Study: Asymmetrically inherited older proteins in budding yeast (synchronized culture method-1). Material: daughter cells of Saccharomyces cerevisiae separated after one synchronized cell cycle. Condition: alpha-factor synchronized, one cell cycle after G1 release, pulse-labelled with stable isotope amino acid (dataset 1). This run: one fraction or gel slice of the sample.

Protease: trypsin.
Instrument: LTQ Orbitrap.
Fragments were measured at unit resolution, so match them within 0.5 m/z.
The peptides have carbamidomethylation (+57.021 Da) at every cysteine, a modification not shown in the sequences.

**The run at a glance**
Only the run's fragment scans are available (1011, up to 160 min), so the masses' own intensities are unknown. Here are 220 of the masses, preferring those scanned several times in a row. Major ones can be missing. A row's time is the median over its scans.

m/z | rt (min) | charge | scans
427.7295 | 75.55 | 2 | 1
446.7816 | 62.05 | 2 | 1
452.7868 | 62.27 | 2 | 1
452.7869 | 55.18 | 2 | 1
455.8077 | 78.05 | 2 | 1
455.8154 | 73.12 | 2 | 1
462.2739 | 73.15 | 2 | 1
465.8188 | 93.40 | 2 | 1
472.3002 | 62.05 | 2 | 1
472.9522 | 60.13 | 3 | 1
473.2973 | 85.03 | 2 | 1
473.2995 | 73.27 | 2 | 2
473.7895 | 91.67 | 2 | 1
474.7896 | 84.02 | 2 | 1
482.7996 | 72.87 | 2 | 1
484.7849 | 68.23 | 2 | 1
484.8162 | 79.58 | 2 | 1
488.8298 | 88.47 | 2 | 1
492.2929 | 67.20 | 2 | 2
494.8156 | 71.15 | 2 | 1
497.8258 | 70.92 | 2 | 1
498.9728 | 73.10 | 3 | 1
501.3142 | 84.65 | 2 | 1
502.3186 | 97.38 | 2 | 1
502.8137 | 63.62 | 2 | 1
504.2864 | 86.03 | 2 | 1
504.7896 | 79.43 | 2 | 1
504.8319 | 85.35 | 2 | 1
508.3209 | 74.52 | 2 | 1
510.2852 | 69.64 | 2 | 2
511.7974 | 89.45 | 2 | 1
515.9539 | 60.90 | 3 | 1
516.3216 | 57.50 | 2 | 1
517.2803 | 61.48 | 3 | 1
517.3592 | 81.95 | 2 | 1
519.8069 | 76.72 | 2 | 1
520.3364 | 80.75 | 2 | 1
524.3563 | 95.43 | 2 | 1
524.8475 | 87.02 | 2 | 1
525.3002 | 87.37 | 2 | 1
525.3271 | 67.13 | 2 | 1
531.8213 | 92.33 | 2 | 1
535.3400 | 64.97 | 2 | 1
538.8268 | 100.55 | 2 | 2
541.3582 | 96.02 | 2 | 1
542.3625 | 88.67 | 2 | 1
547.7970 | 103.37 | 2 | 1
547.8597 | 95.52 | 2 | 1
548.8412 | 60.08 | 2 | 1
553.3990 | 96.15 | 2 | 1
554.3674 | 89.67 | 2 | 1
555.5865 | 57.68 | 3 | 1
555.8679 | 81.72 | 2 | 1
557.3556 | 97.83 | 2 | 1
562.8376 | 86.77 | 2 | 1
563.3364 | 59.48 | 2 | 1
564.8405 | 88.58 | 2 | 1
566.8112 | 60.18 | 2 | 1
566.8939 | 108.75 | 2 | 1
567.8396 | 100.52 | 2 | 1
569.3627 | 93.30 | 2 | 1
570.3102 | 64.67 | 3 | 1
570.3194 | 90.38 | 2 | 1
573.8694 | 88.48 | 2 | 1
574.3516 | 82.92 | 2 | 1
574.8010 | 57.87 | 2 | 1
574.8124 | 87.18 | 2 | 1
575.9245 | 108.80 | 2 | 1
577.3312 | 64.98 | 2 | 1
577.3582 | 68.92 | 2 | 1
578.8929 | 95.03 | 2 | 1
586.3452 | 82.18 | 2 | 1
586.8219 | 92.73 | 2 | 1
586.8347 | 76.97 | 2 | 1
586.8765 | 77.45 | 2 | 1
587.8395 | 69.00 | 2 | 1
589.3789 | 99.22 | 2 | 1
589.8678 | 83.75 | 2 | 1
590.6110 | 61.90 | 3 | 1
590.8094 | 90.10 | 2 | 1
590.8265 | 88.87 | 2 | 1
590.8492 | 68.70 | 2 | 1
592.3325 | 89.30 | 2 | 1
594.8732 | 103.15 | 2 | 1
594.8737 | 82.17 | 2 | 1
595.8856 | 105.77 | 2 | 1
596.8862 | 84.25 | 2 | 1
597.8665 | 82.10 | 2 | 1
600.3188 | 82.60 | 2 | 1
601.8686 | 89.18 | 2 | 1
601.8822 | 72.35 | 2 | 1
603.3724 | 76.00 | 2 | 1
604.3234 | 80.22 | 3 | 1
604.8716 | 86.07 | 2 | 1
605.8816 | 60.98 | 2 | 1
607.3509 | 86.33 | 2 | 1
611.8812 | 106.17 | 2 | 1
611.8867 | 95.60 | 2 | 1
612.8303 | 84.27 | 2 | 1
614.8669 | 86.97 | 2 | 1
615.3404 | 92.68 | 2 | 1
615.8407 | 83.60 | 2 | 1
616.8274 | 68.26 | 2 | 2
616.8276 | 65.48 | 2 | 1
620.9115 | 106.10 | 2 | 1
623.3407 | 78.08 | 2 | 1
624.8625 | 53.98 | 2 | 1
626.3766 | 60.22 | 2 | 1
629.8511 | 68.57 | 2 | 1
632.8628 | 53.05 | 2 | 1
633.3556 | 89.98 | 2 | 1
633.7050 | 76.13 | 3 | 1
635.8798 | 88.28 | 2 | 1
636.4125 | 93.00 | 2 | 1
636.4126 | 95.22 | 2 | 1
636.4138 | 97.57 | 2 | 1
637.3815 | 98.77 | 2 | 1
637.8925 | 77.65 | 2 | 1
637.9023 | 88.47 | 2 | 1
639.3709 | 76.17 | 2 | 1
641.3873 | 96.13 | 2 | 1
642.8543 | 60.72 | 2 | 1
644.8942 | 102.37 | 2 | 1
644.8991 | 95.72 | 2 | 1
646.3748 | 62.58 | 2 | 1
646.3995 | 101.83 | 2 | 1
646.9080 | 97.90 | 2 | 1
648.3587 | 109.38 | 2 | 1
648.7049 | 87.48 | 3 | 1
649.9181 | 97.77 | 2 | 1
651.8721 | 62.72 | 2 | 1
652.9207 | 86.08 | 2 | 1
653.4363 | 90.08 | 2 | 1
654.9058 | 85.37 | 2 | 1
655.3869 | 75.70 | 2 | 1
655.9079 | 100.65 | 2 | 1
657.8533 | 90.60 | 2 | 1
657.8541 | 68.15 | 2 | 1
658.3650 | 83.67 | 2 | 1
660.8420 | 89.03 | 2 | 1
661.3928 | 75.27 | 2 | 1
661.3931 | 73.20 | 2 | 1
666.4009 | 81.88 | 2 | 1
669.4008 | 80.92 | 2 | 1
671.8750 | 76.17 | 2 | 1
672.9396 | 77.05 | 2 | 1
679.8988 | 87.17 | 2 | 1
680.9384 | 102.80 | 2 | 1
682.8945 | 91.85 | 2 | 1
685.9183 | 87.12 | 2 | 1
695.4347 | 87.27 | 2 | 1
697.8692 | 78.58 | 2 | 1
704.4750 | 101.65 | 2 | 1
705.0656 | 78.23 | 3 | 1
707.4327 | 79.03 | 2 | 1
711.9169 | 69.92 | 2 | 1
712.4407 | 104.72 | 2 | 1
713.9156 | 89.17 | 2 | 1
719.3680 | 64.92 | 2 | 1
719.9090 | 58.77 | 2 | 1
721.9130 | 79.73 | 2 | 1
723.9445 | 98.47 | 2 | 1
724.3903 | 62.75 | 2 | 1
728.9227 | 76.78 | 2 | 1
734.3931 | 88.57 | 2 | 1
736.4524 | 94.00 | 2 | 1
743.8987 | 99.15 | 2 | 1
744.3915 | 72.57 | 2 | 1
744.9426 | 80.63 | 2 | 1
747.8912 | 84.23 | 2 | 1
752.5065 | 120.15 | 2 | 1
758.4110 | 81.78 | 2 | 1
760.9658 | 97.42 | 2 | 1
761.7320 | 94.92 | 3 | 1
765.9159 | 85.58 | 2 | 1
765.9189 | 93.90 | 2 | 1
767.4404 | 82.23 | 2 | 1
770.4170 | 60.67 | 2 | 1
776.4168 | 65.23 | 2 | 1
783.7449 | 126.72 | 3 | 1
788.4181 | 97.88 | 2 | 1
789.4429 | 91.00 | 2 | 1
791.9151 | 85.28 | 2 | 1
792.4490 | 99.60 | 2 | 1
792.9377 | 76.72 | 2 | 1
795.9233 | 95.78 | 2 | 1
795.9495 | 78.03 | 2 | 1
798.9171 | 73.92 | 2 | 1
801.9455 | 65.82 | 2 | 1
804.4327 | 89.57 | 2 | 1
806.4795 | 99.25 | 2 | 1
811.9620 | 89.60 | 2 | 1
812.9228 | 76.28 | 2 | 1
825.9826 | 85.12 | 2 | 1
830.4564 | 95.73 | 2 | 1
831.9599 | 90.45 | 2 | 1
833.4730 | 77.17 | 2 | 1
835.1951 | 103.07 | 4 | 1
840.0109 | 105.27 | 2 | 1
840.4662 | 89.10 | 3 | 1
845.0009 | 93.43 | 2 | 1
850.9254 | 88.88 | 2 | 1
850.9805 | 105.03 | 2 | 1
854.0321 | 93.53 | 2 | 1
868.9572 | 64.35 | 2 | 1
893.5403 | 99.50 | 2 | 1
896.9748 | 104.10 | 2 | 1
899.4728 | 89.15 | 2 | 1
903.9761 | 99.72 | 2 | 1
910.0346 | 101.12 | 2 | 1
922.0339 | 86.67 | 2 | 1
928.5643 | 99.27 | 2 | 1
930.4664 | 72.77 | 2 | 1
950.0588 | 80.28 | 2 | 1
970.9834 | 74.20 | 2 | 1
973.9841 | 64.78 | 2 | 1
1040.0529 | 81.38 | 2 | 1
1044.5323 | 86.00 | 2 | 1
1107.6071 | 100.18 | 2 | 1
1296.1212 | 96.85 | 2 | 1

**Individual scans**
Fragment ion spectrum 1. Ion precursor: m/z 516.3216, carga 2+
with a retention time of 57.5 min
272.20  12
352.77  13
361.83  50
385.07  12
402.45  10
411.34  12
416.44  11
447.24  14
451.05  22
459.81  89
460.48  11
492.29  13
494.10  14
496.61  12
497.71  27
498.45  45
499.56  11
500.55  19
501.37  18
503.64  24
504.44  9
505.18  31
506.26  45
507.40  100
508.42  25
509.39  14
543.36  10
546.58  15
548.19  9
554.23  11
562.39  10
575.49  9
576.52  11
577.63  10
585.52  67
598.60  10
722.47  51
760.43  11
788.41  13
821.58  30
Sequence: IPVHSIIPR
Match confidence: 99%
Source protein: Ubiquitin carboxyl-terminal hydrolase 3 (UBP3, Q01477)
Assignments: y2 272.20 | y4 498.45 | y5 585.52 | y6 722.47 | y6++ 361.83 | y7 821.58 | y7++ 411.34 | y8++ 459.81 | b4 447.24 | b7 760.43 | precursor-H2O++ 507.40 | y4 13C 499.56

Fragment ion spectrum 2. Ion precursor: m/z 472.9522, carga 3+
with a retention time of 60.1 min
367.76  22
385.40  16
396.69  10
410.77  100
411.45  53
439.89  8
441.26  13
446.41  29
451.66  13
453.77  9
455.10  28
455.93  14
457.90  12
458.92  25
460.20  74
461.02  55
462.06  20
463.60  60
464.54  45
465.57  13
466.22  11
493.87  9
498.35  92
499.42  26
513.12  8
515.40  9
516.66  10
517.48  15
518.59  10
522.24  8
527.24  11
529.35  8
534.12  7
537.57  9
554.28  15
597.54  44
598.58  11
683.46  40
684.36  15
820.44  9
Sequence: RVNAIEHVIIPR
Match confidence: 99%
Source protein: V-type proton ATPase subunit D (VMA8, P32610)
Assignments: y3 385.40 | y4 498.35 | y5 597.54 | y6++ 367.76 | b4 441.26 | b5 554.28 | b6 683.46 | b7 820.44 | b7++ 410.77 | b8++ 460.20 | y4 13C 499.42 | y5 13C 598.58 | b6 13C 684.36

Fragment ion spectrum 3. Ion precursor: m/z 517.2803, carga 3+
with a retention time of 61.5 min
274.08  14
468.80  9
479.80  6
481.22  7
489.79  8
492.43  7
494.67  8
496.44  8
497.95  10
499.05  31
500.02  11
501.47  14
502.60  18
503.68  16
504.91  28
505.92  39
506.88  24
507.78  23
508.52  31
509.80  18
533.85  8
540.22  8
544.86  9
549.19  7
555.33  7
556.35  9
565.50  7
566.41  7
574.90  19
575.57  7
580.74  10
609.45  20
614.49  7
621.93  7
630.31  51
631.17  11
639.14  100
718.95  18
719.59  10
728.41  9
Sequence: LCQIVVNNPSLHR
Match confidence: 90%
Source protein: AP-2 complex subunit alpha (APL3, P38065)
Assignments: y5 609.45 | y8++ 468.80 | y10++ 574.90 | y11++ 639.14 | y12++ 718.95 | y12+++ 479.80 | b2 274.08 | b5 614.49

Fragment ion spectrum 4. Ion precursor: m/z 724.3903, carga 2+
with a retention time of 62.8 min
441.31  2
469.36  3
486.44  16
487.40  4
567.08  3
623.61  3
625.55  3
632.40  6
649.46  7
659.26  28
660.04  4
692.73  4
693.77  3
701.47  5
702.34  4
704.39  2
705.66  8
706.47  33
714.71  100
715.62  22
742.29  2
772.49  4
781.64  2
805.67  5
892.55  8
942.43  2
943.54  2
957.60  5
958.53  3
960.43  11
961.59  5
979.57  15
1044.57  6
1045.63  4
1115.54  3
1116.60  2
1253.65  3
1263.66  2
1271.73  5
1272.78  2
Sequence: AIGGGLSSVGGGSSTIK
Match confidence: 90%
Source protein: Keratin, type II cytoskeletal 6A (KRT6A, P02538, Homo sapiens) (or a close relative), a common contaminant
Assignments: y7 649.46 | y8 706.47 | y9 805.67 | y10 892.55 | y11 979.57 | y15 1263.66 | b6 469.36 | b8-H2O 625.55 | b10-H2O 781.64 | a6 441.31

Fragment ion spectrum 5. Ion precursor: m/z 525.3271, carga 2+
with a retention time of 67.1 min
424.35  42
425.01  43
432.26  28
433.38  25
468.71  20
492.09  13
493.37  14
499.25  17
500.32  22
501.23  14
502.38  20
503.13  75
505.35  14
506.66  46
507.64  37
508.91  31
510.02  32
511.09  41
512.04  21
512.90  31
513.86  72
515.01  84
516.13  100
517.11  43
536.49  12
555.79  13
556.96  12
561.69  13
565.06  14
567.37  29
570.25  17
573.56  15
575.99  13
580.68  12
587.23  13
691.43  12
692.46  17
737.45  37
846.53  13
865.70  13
Sequence: LAQGLLHLGK
Match confidence: 98%
Source protein: 26S proteasome regulatory subunit RPN1 (RPN1, P38764)
Assignments: y5 567.37 | y7 737.45 | y8 865.70 | b8 846.53 | precursor-H2O++ 516.13

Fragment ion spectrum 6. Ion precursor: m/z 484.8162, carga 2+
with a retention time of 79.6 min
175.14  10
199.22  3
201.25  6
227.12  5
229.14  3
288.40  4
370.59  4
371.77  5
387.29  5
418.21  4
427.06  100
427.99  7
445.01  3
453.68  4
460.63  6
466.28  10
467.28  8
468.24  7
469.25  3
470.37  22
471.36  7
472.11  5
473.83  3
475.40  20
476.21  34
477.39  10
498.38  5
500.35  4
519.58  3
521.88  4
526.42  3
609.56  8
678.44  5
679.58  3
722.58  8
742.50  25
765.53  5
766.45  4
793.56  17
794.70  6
Sequence: LLNQLVLR
Match confidence: 99%
Source protein: Nucleoporin NUP85 (NUP85, P46673)
Assignments: y1 175.14 | y3 387.29 | y4 500.35 | y6 742.50 | y6++ 371.77 | b2 227.12 | b4 469.25 | a2 199.22 | precursor-H2O++ 476.21

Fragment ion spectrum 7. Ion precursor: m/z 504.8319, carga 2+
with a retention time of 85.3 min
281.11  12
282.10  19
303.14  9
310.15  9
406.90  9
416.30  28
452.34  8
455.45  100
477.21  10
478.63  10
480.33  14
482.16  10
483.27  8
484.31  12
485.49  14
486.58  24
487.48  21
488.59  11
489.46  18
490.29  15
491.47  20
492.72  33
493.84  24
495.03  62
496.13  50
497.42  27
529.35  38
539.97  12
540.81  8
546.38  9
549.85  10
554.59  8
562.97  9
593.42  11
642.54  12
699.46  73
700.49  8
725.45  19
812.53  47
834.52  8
Sequence: VPIGLILQR
Match confidence: 99%
Source protein: Mediator of RNA polymerase II transcription subunit 14 (RGR1, P19263)
Assignments: y2 303.14 | y3 416.30 | y4 529.35 | y5 642.54 | y6 699.46 | y7 812.53 | y7++ 406.90 | y8++ 455.45 | b3 310.15 | b5 480.33 | b6 593.42 | b8 834.52 | a5 452.34 | y6 13C 700.49

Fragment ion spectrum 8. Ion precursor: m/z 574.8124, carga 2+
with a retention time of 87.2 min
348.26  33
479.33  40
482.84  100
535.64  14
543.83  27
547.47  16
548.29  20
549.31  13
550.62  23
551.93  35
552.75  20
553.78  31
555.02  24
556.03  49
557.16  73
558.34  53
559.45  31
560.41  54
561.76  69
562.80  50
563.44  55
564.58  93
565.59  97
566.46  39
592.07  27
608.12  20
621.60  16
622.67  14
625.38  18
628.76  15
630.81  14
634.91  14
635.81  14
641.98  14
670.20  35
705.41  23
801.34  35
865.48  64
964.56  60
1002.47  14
Sequence: AIVCLLMGGSK
Match confidence: 99%
Source protein: Minichromosome maintenance protein 5 (MCM5, P29496)
Assignments: y4 348.26 | y5 479.33 | y7 705.41 | y8 865.48 | y9 964.56 | y9++ 482.84 | b5 557.16 | b7 801.34 | b10 1002.47 | precursor-H2O++ 565.59

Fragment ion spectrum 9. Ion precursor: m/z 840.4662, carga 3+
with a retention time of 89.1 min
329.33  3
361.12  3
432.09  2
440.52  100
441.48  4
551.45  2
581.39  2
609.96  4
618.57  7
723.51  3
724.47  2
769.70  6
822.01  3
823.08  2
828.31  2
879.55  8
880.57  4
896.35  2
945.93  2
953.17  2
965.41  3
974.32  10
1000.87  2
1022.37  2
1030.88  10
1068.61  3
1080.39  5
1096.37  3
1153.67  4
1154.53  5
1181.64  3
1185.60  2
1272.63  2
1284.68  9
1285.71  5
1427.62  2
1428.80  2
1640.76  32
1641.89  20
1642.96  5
Sequence: NVFVIGATNRPDQIDPAILRPGR
Match confidence: 90%
Source protein: Cell division control protein 48 (CDC48, P25694)
Assignments: y3 329.33 | y8 879.55 | y8++ 440.52 | y11++ 618.57 | y17++ 945.93 | y18++ 974.32 | y19++ 1030.88 | y20++ 1080.39 | y21++ 1153.67 | y21+++ 769.70 | b3 361.12 | b12 1284.68 | b15 1640.76 | b20++ 1096.37 | y8 13C 880.57 | b12 13C 1285.71 | b15 13C 1641.89

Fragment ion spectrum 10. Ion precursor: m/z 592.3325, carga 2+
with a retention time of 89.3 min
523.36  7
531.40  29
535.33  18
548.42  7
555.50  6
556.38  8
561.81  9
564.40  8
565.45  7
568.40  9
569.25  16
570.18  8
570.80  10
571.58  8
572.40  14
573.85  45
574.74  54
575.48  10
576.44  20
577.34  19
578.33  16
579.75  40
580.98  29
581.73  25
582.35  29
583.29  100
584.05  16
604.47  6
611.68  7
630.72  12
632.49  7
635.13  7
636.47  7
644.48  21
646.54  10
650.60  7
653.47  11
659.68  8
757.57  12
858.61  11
Sequence: NPNTLIWLGR
Match confidence: 99%
Source protein: Actin patches distal protein 1 (APD1, P38281)
Assignments: y4 531.40 | y5 644.48 | y6 757.57 | y7 858.61 | b6 653.47 | b5-NH3 523.36 | b6-NH3 636.47 | precursor-H2O++ 583.29

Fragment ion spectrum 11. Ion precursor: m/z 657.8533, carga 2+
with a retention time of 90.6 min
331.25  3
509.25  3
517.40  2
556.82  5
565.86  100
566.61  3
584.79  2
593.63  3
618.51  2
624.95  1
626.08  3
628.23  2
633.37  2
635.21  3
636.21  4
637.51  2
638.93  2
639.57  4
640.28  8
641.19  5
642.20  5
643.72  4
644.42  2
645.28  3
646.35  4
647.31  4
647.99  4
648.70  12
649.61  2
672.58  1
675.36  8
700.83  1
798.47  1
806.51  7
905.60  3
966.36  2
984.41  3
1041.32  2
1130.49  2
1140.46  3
Sequence: ALPQVMGTWGVR
Match confidence: 99%
Source protein: SAGA complex/transcription factor TFIID complex subunit TAF9 (TAF9, Q05027)
Assignments: y3 331.25 | y6 675.36 | y7 806.51 | y8 905.60 | y10 1130.49 | y10++ 565.86 | b5 509.25 | b6 640.28 | b8 798.47 | b9 984.41 | b11 1140.46 | precursor-H2O++ 648.70

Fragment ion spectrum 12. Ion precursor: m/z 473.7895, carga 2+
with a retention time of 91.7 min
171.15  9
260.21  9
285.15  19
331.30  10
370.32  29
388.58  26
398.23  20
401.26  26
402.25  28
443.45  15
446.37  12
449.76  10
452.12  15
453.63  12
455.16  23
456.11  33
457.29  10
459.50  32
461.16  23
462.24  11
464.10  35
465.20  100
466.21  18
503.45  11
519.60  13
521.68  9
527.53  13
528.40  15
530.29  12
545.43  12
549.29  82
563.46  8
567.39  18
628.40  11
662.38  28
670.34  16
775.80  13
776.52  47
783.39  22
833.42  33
Sequence: LGNLFAALK
Match confidence: 99%
Source protein: Clustered mitochondria protein 1 (CLU1, Q03690)
Assignments: y2 260.21 | y3 331.30 | y4 402.25 | y5 549.29 | y6 662.38 | y7 776.52 | y8 833.42 | b2 171.15 | b3 285.15 | b4 398.23 | b5 545.43 | b7-NH3 670.34 | b8-NH3 783.39 | precursor-H2O++ 465.20

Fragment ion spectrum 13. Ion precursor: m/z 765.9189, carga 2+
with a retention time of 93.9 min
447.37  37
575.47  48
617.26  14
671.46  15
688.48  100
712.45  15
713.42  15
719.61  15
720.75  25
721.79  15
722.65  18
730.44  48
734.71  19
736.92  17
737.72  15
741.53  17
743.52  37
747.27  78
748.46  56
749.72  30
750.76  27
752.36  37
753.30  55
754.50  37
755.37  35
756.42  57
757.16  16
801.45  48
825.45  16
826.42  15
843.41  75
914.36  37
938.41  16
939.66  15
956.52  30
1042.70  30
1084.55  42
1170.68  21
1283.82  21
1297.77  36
Sequence: SCLQQLILQNVSK
Match confidence: 99%
Source protein: ADP-ribosylation factor guanine nucleotide-exchange factor SEC7 (SEC7, P11075)
Assignments: y4 447.37 | y5 575.47 | y6 688.48 | y7 801.45 | y8 914.36 | y9 1042.70 | y10 1170.68 | y11 1283.82 | y12++ 722.65 | b5 617.26 | b6 730.44 | b7 843.41 | b8 956.52 | b9 1084.55 | b11 1297.77 | y6-NH3 671.46 | b6-H2O 712.45 | b7-H2O 825.45 | b8-H2O 938.41 | b8-NH3 939.66 | precursor-H2O++ 757.16

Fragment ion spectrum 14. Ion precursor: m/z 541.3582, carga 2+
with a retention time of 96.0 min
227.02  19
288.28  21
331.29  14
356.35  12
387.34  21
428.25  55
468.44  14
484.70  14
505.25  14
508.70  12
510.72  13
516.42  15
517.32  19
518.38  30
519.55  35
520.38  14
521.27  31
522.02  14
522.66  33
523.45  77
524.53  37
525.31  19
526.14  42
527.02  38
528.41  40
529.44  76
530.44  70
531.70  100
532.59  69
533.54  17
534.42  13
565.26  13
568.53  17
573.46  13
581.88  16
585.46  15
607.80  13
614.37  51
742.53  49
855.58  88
Sequence: LLLQNLVIR
Match confidence: 99%
Source protein: Ataxin-10 homolog (CTR86, P25355)
Assignments: y2 288.28 | y3 387.34 | y5 614.37 | y6 742.53 | y7 855.58 | y7++ 428.25 | b4 468.44

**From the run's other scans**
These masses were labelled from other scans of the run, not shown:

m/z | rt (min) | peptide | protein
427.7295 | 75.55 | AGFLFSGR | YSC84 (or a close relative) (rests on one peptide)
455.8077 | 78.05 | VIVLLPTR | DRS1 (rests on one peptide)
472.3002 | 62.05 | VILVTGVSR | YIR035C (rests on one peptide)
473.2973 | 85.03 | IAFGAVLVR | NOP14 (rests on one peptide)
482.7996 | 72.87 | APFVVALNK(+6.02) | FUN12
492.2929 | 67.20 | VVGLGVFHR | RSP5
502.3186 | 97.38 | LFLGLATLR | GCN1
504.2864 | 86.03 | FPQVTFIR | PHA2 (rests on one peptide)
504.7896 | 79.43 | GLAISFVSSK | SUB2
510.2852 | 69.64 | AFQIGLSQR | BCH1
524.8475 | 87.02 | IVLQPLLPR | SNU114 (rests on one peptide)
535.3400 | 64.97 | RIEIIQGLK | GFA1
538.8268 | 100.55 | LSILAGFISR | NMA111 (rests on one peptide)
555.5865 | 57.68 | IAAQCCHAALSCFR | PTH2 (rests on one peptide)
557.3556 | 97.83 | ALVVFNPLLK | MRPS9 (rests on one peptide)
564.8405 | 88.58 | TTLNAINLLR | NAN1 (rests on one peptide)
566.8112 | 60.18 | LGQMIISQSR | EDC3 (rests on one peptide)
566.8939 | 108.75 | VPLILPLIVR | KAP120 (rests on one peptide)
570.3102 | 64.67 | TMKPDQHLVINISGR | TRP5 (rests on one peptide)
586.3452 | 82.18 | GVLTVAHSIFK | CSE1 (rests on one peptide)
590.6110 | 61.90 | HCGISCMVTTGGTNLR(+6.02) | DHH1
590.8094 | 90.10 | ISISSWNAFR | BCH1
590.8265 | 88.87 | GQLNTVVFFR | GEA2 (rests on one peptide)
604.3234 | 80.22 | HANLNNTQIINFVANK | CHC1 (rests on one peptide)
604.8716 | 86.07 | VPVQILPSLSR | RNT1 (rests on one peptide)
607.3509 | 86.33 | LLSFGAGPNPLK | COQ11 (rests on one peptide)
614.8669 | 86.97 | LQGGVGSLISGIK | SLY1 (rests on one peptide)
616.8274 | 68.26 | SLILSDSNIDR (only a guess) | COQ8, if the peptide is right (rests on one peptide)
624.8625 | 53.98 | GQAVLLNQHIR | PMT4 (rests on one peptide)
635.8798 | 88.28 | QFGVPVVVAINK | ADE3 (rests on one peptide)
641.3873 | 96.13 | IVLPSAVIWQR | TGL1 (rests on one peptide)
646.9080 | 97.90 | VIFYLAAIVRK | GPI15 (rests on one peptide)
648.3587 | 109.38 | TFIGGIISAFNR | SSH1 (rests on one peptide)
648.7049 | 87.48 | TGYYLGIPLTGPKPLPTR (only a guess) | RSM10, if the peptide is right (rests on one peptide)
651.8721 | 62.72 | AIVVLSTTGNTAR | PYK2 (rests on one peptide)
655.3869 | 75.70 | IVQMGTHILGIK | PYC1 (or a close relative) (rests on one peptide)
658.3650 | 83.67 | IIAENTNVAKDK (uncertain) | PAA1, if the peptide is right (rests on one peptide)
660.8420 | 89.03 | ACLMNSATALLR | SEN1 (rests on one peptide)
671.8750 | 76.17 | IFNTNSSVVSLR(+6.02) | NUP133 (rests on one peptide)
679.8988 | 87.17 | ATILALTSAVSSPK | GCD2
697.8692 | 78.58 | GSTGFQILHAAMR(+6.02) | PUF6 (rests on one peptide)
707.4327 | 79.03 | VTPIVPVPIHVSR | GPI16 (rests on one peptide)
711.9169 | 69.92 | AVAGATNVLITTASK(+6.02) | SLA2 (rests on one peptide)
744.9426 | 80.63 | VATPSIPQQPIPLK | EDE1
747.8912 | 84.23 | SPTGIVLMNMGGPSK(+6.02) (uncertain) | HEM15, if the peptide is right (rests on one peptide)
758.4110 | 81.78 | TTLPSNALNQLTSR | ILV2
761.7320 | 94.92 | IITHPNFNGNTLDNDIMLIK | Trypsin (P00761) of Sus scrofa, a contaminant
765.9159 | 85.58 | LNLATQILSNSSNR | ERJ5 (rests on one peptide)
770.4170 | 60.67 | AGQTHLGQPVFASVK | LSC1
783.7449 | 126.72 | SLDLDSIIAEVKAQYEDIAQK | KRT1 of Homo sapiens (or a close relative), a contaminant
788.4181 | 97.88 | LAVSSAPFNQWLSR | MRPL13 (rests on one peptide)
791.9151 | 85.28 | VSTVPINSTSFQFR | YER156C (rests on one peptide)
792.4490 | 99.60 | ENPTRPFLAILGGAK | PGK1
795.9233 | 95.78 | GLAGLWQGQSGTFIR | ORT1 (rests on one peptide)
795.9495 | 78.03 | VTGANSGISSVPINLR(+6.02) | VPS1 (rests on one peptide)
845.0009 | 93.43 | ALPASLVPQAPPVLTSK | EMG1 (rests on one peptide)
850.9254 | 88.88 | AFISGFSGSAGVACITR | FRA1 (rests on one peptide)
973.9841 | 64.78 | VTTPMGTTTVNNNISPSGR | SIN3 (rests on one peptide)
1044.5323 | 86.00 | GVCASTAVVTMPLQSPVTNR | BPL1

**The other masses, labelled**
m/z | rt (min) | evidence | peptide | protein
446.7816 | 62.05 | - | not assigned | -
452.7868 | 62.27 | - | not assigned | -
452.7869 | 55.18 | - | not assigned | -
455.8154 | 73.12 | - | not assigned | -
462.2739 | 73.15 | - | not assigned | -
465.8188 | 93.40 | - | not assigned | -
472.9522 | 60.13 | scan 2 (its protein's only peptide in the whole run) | RVNAIEHVIIPR | VMA8 (rests on one peptide)
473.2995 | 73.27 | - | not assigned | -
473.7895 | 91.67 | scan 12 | LGNLFAALK | CLU1
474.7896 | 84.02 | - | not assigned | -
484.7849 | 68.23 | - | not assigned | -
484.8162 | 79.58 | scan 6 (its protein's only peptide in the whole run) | LLNQLVLR | NUP85 (rests on one peptide)
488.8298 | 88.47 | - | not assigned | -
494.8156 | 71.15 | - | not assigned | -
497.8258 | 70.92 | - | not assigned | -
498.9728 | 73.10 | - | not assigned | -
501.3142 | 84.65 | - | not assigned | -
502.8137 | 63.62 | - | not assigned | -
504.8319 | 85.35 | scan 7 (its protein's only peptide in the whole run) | VPIGLILQR | RGR1 (rests on one peptide)
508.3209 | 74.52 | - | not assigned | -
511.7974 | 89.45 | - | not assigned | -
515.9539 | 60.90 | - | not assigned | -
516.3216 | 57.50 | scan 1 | IPVHSIIPR | UBP3
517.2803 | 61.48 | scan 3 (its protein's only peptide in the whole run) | LCQIVVNNPSLHR | APL3 (rests on one peptide)
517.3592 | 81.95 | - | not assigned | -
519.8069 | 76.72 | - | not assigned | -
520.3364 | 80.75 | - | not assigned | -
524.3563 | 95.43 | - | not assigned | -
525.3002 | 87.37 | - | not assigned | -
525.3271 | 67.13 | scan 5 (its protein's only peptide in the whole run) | LAQGLLHLGK | RPN1 (rests on one peptide)
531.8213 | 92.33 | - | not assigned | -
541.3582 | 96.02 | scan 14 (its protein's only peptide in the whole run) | LLLQNLVIR | CTR86 (rests on one peptide)
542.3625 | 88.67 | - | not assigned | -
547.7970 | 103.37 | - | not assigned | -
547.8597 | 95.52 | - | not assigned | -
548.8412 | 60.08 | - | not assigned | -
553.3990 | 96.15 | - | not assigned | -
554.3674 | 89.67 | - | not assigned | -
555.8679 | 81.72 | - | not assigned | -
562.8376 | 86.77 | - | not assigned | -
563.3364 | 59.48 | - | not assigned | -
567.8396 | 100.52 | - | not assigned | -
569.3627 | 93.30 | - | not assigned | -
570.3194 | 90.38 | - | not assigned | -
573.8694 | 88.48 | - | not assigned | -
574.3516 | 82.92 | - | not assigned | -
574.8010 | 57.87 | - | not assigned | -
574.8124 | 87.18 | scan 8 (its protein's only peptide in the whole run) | AIVCLLMGGSK | MCM5 (rests on one peptide)
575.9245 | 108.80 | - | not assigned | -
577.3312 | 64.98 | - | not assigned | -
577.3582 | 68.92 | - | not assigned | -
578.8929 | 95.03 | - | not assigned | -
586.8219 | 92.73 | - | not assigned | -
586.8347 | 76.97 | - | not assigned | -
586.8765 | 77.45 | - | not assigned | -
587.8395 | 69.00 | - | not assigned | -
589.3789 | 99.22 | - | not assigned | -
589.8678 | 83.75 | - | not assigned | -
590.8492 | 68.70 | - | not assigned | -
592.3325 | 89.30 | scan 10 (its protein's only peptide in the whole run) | NPNTLIWLGR | APD1 (rests on one peptide)
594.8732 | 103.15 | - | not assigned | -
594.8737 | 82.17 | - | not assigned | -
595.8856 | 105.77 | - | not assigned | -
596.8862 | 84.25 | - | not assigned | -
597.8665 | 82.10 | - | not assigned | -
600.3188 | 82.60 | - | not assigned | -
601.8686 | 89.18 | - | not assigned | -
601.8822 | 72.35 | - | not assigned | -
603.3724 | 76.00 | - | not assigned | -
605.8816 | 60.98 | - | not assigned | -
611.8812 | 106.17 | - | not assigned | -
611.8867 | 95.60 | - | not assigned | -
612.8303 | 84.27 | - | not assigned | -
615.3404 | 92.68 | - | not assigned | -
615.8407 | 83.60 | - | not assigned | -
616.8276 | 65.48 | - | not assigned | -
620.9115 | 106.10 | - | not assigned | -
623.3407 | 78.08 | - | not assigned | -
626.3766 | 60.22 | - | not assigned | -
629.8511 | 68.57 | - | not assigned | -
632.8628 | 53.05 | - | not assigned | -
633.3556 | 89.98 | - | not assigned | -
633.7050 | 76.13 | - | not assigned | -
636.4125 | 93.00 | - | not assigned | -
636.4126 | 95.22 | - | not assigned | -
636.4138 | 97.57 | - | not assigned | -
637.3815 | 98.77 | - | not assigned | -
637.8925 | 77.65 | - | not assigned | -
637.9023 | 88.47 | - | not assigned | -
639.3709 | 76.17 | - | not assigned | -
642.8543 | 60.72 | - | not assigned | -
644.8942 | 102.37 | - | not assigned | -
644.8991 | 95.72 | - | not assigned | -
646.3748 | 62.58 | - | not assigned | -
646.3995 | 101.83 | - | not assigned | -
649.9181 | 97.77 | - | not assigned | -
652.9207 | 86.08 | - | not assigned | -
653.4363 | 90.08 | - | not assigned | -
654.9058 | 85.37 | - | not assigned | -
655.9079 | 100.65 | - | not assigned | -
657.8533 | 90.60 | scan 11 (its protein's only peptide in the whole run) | ALPQVMGTWGVR | TAF9 (rests on one peptide)
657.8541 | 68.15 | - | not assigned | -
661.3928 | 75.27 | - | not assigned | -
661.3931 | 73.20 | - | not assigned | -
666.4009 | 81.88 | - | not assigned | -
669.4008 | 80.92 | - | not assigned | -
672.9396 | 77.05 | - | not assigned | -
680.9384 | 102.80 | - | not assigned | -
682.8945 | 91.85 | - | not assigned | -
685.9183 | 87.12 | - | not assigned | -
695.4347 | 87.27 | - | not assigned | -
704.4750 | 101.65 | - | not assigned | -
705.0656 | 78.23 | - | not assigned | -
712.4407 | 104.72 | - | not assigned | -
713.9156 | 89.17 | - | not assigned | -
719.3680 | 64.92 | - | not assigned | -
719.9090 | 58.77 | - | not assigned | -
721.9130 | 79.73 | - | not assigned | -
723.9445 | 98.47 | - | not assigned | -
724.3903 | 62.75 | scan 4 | AIGGGLSSVGGGSSTIK | KRT6A of Homo sapiens (or a close relative), a contaminant
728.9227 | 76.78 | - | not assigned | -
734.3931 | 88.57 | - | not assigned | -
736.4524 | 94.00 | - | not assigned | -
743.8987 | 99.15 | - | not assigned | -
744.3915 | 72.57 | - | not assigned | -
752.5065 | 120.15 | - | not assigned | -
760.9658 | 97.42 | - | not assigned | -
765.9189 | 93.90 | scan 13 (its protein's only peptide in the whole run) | SCLQQLILQNVSK | SEC7 (rests on one peptide)
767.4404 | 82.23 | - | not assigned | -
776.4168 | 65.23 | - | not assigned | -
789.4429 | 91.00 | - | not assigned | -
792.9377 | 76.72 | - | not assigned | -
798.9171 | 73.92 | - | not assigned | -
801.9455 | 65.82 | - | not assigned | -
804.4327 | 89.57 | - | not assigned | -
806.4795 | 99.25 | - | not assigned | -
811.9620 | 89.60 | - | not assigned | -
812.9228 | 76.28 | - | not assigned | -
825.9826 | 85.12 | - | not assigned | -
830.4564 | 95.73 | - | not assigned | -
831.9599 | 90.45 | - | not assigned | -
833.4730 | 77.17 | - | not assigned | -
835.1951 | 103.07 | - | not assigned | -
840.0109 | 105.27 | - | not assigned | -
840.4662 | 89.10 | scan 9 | NVFVIGATNRPDQIDPAILRPGR | CDC48
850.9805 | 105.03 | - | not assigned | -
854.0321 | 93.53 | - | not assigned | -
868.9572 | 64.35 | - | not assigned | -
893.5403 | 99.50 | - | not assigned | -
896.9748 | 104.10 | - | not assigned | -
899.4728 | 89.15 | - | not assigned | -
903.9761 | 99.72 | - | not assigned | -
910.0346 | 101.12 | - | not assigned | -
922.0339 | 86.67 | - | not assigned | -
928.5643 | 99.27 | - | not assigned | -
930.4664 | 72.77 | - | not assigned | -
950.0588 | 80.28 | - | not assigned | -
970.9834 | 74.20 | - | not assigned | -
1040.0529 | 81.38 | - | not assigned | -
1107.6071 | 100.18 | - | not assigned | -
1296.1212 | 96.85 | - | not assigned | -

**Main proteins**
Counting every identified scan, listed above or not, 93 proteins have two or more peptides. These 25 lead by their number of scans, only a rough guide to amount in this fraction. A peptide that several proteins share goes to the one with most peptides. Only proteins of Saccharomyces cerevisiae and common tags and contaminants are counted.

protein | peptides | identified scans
Pyruvate kinase 1 (CDC19, P00549) | 2 | 23
Enolase 2 (ENO2, P00925) | 2 | 23
Keratin, type II cytoskeletal 1 (KRT1, P04264, Homo sapiens), a common contaminant | 7 | 8
Fatty acid synthase subunit beta (FAS1, P07149) | 6 | 8
Trypsin (P00761, Sus scrofa), a common contaminant | 4 | 8
Fatty acid synthase subunit alpha (FAS2, P19097) | 5 | 6
Cell division control protein 48 (CDC48, P25694) | 5 | 6
Small ribosomal subunit protein uS15 (RPS13, P05756) | 2 | 6
Acetyl-CoA carboxylase (ACC1, Q00955) | 5 | 5
5-methyltetrahydropteroyltriglutamate--homocysteine methyltransferase (MET6, P05694) | 4 | 5
Protein SCP160 (SCP160, P06105) | 4 | 5
Eukaryotic translation initiation factor 3 subunit B (PRT1, P06103) | 4 | 4
Large ribosomal subunit protein uL4A (RPL4A, P10664) | 3 | 4
Mitochondrial phosphate carrier protein (MIR1, P23641) | 3 | 4
Magnesium-activated aldehyde dehydrogenase, cytosolic (ALD6, P54115) | 3 | 4
Transketolase 1 (TKL1, P23254) | 2 | 4
Heat shock protein 104 (HSP104, P31539) | 3 | 3
Non-selective voltage-gated ion channel 1 (POR1, P04840) | 3 | 3
ATP-dependent RNA helicase DED1 (DED1, P06634) | 3 | 3
Multifunctional protein URA2 (URA2, P07259) | 3 | 3
Large ribosomal subunit protein uL30A (RPL7A, P05737) (or a close relative) | 3 | 3
Succinate--CoA ligase [ADP-forming] subunit alpha, mitochondrial (LSC1, P53598) | 3 | 3
6-phosphogluconate dehydrogenase, decarboxylating 1 (GND1, P38720) (or a close relative) | 2 | 3
Histidine--tRNA ligase, mitochondrial (HTS1, P07263) | 2 | 3
Elongation factor 3A (YEF3, P16521) | 2 | 3